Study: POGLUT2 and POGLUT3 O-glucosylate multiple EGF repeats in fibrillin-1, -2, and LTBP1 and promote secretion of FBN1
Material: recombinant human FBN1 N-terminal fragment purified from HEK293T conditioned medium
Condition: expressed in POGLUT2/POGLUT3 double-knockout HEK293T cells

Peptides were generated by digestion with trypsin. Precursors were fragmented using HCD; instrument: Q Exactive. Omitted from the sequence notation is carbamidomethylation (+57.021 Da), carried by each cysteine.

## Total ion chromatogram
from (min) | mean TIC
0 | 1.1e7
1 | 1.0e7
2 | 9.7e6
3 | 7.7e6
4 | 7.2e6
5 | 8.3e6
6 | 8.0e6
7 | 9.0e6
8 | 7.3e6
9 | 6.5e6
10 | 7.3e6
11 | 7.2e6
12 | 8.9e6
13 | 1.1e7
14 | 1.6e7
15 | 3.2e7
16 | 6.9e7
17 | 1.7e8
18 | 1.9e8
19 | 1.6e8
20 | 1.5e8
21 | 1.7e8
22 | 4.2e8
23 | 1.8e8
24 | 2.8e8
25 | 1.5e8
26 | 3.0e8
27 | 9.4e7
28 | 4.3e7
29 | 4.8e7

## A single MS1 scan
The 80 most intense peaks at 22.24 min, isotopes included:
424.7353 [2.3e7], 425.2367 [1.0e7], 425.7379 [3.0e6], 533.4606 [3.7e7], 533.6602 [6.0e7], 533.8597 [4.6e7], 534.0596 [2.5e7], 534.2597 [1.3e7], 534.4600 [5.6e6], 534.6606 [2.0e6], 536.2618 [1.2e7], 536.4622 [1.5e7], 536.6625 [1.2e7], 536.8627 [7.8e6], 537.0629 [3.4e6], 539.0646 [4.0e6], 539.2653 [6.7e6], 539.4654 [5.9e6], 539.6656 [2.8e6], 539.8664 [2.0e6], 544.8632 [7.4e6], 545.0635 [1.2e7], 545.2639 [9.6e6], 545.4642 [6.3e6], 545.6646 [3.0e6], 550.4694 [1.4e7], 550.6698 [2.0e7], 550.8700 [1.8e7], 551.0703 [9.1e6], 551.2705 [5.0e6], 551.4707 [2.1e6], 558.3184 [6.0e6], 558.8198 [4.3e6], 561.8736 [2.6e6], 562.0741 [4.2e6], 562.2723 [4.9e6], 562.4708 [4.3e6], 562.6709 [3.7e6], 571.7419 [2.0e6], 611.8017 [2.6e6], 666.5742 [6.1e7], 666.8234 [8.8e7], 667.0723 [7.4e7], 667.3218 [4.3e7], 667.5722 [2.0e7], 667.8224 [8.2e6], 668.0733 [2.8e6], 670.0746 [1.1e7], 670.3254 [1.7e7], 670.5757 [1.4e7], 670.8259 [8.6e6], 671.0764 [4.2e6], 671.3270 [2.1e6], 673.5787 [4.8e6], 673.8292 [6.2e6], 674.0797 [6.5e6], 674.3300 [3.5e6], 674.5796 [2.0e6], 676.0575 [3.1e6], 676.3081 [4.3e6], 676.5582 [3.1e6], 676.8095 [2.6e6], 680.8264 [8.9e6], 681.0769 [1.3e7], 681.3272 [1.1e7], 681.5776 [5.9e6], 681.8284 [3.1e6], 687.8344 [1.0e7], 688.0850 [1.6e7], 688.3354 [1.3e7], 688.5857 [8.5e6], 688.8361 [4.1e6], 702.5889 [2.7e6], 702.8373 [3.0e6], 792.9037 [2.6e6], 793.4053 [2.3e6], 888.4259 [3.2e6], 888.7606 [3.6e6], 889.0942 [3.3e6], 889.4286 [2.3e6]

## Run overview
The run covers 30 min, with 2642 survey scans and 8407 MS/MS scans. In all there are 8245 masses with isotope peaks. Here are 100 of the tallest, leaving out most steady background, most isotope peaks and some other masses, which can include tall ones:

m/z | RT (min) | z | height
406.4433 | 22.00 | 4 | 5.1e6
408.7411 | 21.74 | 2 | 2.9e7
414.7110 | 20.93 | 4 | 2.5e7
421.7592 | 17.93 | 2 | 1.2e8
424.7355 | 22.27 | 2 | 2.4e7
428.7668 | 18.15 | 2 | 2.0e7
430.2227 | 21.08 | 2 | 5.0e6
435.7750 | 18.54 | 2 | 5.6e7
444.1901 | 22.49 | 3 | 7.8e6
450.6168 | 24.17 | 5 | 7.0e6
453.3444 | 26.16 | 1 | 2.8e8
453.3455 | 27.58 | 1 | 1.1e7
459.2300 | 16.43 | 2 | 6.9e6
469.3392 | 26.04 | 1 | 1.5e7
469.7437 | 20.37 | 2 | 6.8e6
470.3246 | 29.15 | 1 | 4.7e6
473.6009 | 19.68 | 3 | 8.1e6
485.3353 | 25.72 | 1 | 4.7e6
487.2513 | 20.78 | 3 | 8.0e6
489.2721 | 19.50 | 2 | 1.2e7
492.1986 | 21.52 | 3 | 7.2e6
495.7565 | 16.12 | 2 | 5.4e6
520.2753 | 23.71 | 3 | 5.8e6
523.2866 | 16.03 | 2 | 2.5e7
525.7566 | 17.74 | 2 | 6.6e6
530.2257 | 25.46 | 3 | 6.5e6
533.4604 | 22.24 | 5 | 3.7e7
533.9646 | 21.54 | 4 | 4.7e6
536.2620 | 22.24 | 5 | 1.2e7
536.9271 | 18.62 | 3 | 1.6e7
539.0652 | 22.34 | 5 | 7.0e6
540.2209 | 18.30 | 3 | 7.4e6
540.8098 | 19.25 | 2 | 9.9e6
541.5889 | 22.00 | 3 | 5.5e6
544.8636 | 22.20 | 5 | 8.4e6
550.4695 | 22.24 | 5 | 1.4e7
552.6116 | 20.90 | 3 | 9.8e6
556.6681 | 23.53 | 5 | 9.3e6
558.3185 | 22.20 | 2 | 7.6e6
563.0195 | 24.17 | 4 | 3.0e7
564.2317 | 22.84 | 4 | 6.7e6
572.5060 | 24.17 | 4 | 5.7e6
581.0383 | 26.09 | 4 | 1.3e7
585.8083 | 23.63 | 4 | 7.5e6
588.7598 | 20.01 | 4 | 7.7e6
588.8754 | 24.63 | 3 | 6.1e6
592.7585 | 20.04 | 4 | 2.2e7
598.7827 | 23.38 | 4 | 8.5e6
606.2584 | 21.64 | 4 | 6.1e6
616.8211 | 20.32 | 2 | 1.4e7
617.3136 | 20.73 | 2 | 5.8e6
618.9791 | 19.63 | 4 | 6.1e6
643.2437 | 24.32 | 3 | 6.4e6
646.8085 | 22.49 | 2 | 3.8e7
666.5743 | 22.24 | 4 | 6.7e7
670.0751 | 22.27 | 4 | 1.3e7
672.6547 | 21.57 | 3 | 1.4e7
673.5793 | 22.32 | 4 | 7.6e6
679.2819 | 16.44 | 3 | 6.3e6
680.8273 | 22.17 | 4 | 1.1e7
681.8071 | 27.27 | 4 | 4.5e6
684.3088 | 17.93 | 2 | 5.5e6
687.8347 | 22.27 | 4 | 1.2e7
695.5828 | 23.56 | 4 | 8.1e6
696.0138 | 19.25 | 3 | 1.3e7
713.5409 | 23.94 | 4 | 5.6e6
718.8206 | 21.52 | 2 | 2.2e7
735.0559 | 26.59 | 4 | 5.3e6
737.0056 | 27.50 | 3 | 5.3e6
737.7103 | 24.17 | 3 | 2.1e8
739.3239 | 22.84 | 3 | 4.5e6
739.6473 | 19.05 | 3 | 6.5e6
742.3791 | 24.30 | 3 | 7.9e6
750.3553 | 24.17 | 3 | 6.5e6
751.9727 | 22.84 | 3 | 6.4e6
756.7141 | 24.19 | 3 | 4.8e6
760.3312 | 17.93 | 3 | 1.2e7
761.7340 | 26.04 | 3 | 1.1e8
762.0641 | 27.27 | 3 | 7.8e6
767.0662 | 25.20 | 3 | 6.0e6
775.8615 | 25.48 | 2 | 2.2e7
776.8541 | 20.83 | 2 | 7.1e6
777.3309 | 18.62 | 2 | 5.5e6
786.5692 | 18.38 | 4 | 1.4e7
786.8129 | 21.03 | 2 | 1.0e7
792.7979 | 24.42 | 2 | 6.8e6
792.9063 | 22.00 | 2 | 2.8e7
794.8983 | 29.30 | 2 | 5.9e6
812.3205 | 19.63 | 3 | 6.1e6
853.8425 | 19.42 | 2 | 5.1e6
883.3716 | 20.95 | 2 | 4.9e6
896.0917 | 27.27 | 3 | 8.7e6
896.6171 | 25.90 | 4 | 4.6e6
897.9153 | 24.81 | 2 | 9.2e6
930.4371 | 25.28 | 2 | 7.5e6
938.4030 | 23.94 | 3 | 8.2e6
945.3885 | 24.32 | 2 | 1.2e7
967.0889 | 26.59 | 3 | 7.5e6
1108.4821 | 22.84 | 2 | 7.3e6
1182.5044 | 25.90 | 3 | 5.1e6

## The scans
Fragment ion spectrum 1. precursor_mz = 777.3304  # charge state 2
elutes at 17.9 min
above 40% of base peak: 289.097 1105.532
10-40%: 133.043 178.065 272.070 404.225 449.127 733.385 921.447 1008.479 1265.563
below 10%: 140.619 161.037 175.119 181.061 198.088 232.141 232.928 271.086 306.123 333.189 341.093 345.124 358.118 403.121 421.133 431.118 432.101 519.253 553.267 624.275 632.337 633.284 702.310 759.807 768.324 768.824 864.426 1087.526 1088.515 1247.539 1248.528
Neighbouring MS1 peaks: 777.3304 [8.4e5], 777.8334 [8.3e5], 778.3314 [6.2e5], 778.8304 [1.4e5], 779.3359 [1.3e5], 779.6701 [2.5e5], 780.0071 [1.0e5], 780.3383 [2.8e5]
Labelled peaks: y1 = 175.12, y2 = 232.14, y3 = 333.19, y4 = 404.23, y5 = 519.25, y6 = 632.34, y7 = 733.39, y8 = 864.43, y9 = 921.45, y10 = 1008.48, y11 = 1105.53, y11^2 = 553.27, y12 = 1265.56, y12^2 = 633.28, b2 = 289.10, b3 = 449.13, y11-18 = 1087.53, y11-17 = 1088.52, y12-17 = 1248.53, y12-18^2 = 624.28, b2-18 = 271.09, b2-17 = 272.07, b3-18 = 431.12, b3-17 = 432.10, a1 = 133.04, a3 = 421.13, precursor-18^2 = 768.32, precursor-17^2 = 768.82, internal-CPS = 345.12
Proposed sequence: CQCPSGMTLDATGR [99%]

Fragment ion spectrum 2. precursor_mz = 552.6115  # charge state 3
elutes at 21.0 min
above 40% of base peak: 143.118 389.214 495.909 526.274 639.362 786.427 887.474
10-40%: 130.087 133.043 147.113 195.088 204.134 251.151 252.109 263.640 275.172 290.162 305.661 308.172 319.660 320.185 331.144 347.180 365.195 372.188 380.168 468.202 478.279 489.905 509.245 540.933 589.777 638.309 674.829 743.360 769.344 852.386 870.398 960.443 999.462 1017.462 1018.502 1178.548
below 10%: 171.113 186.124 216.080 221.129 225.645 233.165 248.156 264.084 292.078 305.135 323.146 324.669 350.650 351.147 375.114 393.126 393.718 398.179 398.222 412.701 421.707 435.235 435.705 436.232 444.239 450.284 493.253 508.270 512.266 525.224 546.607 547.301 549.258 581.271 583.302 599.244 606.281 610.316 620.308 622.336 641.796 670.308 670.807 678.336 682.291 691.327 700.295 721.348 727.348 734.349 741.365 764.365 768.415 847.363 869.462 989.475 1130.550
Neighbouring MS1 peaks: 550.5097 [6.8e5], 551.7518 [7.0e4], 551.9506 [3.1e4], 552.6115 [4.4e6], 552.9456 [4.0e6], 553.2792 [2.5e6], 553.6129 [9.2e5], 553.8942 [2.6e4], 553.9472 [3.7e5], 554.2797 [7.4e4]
Labelled peaks: y1 = 147.11, y2 = 204.13, y3 = 275.17, y4 = 389.21, y5 = 526.27, y5^2 = 263.64, y6 = 639.36, y6^2 = 320.19, y7 = 786.43, y7^2 = 393.72, y8 = 887.47, y8^2 = 444.24, y10 = 1178.55, y10^2 = 589.78, y12^2 = 674.83, y13^2 = 743.36, y13^3 = 495.91, b2 = 171.11, b3 = 308.17, b4 = 365.20, b5 = 478.28, b6 = 638.31, b6^2 = 319.66, b7 = 769.34, b8 = 870.40, b8^2 = 435.71, b9 = 1017.46, b10 = 1130.55, b12^2 = 691.33, y1-17 = 130.09, y2-18 = 186.12, y4-17 = 372.19, y6-17 = 622.34, y8-18 = 869.46, y8-18^2 = 435.24, y13-18^2 = 734.35, b3-18 = 290.16, b4-18 = 347.18, b8-18 = 852.39, b9-18 = 999.46, a2 = 143.12, a5 = 450.28, a6 = 610.32, a9 = 989.48, precursor-18^3 = 546.61, internal-HG = 195.09, internal-LH = 251.15, internal-HN = 252.11, internal-CM-28 = 264.08, internal-CM = 292.08, internal-HNA = 323.15, internal-GIC = 331.14, internal-CMT-18 = 375.11, internal-HNAG = 380.17, internal-CMT = 393.13, internal-FLH = 398.22, internal-LHNA = 436.23, internal-HGIC = 468.20, internal-FLHN = 512.27, C(cam) immonium = 133.04
Proposed sequence: GLHGICMTFLHNAGK [99%]

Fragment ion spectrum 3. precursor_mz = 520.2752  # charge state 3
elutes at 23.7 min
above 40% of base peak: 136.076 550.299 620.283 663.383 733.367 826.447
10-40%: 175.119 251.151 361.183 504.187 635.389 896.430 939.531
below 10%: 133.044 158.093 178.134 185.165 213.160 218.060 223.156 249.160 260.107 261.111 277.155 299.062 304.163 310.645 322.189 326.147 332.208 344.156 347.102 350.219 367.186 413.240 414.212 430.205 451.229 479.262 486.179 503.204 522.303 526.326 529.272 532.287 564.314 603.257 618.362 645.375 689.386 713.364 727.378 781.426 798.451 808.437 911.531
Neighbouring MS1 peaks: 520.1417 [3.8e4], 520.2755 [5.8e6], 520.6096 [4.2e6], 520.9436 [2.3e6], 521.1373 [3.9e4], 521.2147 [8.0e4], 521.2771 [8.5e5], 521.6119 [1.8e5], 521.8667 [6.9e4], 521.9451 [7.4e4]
Labelled peaks: y1 = 175.12, y2 = 304.16, y3 = 361.18, y4^2 = 261.11, y5 = 620.28, y5^2 = 310.65, y6 = 733.37, y6^2 = 367.19, y7 = 896.43, b2 = 251.15, b3 = 350.22, b4 = 479.26, b5 = 550.30, b6 = 663.38, b7 = 826.45, b8 = 939.53, y1-17 = 158.09, y3-17 = 344.16, y4-18 = 503.20, y4-17 = 504.19, y5-17 = 603.26, b3-18 = 332.21, b5-18 = 532.29, b6-18 = 645.38, b7-18 = 808.44, a2 = 223.16, a5 = 522.30, a6 = 635.39, a7 = 798.45, a8 = 911.53, internal-LV-28 = 185.17, internal-LV = 213.16, internal-CG = 218.06, internal-LY-28 = 249.16, internal-VC = 260.11, internal-LY = 277.16, internal-CGE = 347.10, internal-LVEA = 413.24, C(cam) immonium = 133.04, Y immonium = 136.08
Proposed sequence: HLVEALYLVCGER [99%]

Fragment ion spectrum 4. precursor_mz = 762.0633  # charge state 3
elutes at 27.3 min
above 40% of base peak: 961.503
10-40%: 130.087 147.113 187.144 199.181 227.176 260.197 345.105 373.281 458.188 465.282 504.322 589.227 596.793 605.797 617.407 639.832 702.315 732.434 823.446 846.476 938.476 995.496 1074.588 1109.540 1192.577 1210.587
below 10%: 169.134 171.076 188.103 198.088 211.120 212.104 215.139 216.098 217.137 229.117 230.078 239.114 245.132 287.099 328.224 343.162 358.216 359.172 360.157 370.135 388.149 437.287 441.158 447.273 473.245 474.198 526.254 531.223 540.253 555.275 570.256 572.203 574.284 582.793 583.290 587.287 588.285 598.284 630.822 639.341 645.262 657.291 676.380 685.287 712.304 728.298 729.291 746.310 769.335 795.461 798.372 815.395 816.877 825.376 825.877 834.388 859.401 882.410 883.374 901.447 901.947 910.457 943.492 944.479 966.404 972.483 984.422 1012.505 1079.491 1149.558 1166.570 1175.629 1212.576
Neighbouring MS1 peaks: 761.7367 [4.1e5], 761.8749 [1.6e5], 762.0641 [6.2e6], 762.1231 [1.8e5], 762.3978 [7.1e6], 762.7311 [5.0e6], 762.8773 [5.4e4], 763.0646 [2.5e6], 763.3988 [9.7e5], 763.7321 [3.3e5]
Labelled peaks: y1 = 147.11, y2 = 260.20, y3 = 373.28, y3^2 = 187.14, y4 = 504.32, y5 = 617.41, y6 = 732.43, y7 = 846.48, y8 = 961.50, y9 = 1074.59, y10 = 1175.63, y16^2 = 910.46, b2 = 227.18, b3 = 328.22, b4 = 465.28, b6 = 676.38, b7 = 823.45, b8 = 938.48, b9 = 995.50, b10 = 1109.54, b10^2 = 555.28, b11 = 1210.59, b11^2 = 605.80, b15^2 = 834.39, y1-17 = 130.09, y8-18 = 943.49, y8-17 = 944.48, y16-18^2 = 901.45, b4-18 = 447.27, b11-18 = 1192.58, b11-18^2 = 596.79, b15-18^2 = 825.38, b15-17^2 = 825.88, b16-17^2 = 882.41, a2 = 199.18, a4 = 437.29, internal-NT-28 = 188.10, internal-NT-18 = 198.09, internal-TH-28 = 211.12, internal-PN = 212.10, internal-IT = 215.14, internal-NT = 216.10, internal-IM-28 = 217.14, internal-LD = 229.12, internal-DN = 230.08, internal-TH = 239.11, internal-IM = 245.13, internal-N[Deamidated]GN = 287.10, internal-LDN = 343.16, internal-DND = 345.11, internal-IML = 358.22, internal-PNF = 359.17, internal-DIM = 360.16, internal-N[Deamidated]GNT = 388.15, internal-LDND = 458.19, internal-DIML = 473.25, internal-PNFN[Deamidated] = 474.20, internal-PNFN[Deamidated]G = 531.22, internal-PNFN[Deamidated]GN = 645.26, y16-18^2 iso1 = 901.95
Proposed sequence: IITHPNFN[Deamidated]GNTLDNDIMLIK [99%]

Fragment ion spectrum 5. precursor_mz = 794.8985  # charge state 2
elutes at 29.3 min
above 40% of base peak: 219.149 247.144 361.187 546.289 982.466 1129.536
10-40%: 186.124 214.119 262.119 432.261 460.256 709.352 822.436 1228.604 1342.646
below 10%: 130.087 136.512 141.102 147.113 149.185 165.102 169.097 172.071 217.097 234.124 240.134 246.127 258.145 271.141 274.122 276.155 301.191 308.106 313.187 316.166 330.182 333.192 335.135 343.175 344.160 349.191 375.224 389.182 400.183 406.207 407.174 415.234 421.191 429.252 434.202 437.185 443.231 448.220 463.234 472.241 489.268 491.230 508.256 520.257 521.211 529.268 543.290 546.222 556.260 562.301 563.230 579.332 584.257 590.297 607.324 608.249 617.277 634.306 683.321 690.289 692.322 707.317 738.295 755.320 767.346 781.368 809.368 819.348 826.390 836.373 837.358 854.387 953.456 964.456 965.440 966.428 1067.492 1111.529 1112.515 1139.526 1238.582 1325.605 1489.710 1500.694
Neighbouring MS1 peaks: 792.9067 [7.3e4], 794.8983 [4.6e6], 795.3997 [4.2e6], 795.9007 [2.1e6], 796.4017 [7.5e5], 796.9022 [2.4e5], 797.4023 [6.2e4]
Labelled peaks: y1 = 147.11, y2 = 276.16, y3 = 375.22, y4 = 489.27, y5 = 546.29, y6 = 709.35, y7 = 822.44, y8 = 982.47, y9 = 1129.54, y10 = 1228.60, y11 = 1342.65, y12 = 1489.71, b2 = 247.14, b3 = 361.19, b4 = 460.26, b5 = 607.32, y1-17 = 130.09, y2-18 = 258.15, y4-17 = 472.24, y5-17 = 529.27, y6-17 = 692.32, y8-18 = 964.46, y8-17 = 965.44, y9-18 = 1111.53, y9-17 = 1112.52, b3-18 = 343.18, b3-17 = 344.16, b4-17 = 443.23, b5-17 = 590.30, a2 = 219.15, a3 = 333.19, a4 = 432.26, a5 = 579.33, internal-GN = 172.07, internal-NV-28 = 186.12, internal-NV = 214.12, internal-FN-28 = 234.12, internal-CL-28 = 246.13, internal-FN = 262.12, internal-GNV = 271.14, internal-CL = 274.12, internal-FC = 308.11, internal-YGN = 335.14, internal-GNVE = 400.18, internal-VFC = 407.17, internal-FCL = 421.19, internal-YGNV = 434.20, internal-CLY = 437.19, internal-LYGN = 448.22, internal-FNVF = 508.26, internal-VFCL = 520.26, internal-FCLY = 584.26
Proposed sequence: VFNVFCLYGNVEK [99%]

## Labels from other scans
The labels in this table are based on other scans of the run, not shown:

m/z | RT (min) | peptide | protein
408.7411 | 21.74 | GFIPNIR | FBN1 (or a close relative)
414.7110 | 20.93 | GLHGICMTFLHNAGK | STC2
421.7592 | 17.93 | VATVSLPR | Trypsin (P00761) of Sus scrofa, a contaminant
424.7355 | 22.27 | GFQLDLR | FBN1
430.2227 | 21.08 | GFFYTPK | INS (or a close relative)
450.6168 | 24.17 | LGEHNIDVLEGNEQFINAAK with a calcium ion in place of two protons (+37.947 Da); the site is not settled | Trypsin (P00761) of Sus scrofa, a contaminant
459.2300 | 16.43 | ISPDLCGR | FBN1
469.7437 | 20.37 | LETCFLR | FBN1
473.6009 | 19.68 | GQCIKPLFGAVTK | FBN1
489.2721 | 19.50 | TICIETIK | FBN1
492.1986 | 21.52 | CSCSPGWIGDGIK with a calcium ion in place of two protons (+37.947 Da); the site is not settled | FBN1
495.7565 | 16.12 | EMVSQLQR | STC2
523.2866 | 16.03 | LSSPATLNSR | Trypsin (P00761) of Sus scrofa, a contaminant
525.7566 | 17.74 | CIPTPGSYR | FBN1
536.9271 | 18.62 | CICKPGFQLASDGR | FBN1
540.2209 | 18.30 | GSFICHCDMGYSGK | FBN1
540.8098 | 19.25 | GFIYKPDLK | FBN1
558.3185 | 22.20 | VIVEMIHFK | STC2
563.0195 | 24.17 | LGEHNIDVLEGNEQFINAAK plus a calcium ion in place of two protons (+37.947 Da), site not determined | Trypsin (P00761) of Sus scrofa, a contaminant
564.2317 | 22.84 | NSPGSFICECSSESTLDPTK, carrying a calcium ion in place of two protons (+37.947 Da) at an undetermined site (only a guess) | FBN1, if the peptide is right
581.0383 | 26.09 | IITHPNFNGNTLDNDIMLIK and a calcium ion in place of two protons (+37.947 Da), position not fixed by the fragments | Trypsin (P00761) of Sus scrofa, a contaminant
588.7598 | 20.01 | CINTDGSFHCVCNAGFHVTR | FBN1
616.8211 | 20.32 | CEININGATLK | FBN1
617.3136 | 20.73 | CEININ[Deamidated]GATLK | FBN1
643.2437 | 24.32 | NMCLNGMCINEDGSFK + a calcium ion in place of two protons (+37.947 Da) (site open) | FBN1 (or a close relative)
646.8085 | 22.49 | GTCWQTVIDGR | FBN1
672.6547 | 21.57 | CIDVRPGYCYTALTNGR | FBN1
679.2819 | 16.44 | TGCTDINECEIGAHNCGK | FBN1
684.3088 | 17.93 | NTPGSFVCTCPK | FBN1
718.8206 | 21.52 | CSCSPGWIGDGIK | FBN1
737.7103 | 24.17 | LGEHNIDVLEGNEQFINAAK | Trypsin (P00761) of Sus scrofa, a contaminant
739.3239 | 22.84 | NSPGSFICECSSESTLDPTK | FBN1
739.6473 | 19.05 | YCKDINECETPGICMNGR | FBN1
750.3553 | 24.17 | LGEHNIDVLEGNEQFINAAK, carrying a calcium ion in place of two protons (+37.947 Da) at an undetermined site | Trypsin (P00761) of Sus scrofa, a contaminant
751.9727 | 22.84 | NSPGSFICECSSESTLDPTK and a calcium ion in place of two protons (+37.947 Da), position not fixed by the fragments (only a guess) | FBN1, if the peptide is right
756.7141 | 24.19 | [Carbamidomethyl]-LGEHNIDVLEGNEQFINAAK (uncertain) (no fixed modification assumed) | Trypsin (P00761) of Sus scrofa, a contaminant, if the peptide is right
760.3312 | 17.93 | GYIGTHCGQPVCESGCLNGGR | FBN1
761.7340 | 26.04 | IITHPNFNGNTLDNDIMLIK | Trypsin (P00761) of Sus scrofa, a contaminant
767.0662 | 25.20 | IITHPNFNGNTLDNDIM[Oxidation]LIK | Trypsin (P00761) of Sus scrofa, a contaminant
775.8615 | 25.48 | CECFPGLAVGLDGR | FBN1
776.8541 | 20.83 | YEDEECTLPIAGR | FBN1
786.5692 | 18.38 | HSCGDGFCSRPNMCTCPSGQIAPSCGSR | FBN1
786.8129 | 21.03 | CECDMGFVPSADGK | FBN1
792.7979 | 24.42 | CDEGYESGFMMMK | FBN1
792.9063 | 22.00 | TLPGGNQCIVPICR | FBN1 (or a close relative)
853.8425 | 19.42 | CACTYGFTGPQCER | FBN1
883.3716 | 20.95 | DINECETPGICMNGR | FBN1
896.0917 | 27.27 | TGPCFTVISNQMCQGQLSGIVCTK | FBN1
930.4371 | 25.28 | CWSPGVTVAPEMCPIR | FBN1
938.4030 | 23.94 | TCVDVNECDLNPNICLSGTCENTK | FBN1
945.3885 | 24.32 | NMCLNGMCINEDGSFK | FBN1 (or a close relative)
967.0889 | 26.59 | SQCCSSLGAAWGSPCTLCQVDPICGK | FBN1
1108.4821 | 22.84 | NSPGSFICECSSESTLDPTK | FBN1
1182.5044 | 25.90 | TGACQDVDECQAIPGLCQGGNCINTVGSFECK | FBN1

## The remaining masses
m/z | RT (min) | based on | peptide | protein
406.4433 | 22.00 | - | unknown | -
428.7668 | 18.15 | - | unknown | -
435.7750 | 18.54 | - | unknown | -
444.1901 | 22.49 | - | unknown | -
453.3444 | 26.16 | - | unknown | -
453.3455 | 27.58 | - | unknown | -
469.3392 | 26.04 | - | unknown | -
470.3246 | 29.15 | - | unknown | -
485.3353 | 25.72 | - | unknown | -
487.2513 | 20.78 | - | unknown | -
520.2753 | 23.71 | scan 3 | HLVEALYLVCGER | INS (or a close relative)
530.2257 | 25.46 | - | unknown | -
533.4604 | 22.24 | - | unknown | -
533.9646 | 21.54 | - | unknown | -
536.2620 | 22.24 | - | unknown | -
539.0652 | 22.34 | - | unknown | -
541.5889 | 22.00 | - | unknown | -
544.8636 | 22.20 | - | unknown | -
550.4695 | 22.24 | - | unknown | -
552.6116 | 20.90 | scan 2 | GLHGICMTFLHNAGK | STC2
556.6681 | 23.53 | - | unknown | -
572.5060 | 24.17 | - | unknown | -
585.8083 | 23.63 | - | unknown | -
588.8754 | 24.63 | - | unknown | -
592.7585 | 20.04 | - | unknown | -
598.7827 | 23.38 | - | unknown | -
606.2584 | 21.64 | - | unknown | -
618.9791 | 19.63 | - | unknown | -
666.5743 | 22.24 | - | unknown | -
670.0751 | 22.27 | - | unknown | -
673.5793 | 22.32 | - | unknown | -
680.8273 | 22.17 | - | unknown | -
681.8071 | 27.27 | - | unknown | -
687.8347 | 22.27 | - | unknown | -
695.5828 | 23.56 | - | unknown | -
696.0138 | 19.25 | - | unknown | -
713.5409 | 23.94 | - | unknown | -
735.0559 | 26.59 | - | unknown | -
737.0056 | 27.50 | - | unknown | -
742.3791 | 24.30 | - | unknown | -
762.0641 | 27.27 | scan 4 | IITHPNFN[Deamidated]GNTLDNDIMLIK | Trypsin (P00761) of Sus scrofa, a contaminant
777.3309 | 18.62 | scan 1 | CQCPSGMTLDATGR | FBN1
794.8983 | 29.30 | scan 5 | VFNVFCLYGNVEK | HNRNPL
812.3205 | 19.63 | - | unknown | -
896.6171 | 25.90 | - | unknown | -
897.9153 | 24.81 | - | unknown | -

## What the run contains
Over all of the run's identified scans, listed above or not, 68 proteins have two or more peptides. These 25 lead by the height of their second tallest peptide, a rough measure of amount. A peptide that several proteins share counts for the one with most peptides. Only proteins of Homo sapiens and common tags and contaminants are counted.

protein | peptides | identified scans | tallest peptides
Trypsin (P00761, Sus scrofa), a common contaminant | 9 | 274 | 2.5e8 1.2e8 1.1e8
Fibrillin-1 (FBN1, P35555) | 100 | 1102 | 3.8e7 3.4e7 2.9e7
Stanniocalcin-2 (STC2, O76061) | 10 | 168 | 2.5e7 7.6e6 5.4e6
Insulin (INS, P01308) (or a close relative) | 6 | 18 | 5.8e6 5.0e6 2.4e6
Heterogeneous nuclear ribonucleoprotein L (HNRNPL, P14866) | 19 | 86 | 5.9e6 4.4e6 3.8e6
Hemopexin (HPX, P02790) | 20 | 62 | 4.8e6 4.0e6 3.9e6
Adipose-secreted signaling protein (ADISSP, Q9GZN8) | 7 | 24 | 2.8e6 1.9e6 1.4e6
Splicing factor, proline- and glutamine-rich (SFPQ, P23246) | 14 | 33 | 3.3e6 1.6e6 1.1e6
Non-POU domain-containing octamer-binding protein (NONO, Q15233) | 18 | 57 | 2.2e6 1.4e6 1.3e6
Legumain (LGMN, Q99538) | 10 | 28 | 1.6e6 1.4e6 1.2e6
C1GALT1-specific chaperone 1 (C1GALT1C1, Q96EU7) | 8 | 17 | 1.5e6 1.3e6 1.3e6
ATP-dependent RNA helicase DHX15 (DHX15, O43143) | 18 | 27 | 1.1e6 9.0e5 7.1e5
Actin, cytoplasmic 1 (ACTB, P60709) (or a close relative) | 8 | 14 | 1.0e6 8.5e5 2.7e5
Albumin (ALB, P02769, Bos taurus), a common contaminant | 12 | 19 | 7.0e5 6.3e5 6.1e5
Splicing factor 3B subunit 4 (SF3B4, Q15427) | 2 | 5 | 7.7e5 6.3e5
Endoplasmic reticulum resident protein 44 (ERP44, Q9BS26) | 7 | 11 | 8.7e5 6.2e5 3.9e5
Splicing factor 3B subunit 3 (SF3B3, Q15393) | 23 | 34 | 6.2e5 5.9e5 4.6e5
Progranulin (GRN, P28799) | 11 | 17 | 2.1e6 5.6e5 3.3e5
Platelet-activating factor acetylhydrolase IB subunit alpha1 (PAFAH1B3, Q15102) | 4 | 6 | 5.8e5 5.2e5 5.0e5
Protein kinase C-binding protein NELL2 (NELL2, Q99435) | 10 | 16 | 5.4e5 4.7e5 4.6e5
Nidogen-1 (NID1, P14543) | 14 | 19 | 5.7e5 4.6e5 4.1e5
ATP-dependent RNA helicase DDX42 (DDX42, Q86XP3) | 10 | 13 | 4.4e5 4.2e5 4.2e5
Zinc transporter ZIP10 (SLC39A10, Q9ULF5) | 8 | 10 | 2.6e6 4.2e5 3.3e5
Scaffold attachment factor B2 (SAFB2, Q14151) | 7 | 10 | 4.4e5 4.1e5 3.6e5
Splicing factor 3A subunit 3 (SF3A3, Q12874) | 6 | 10 | 4.5e5 4.1e5 3.4e5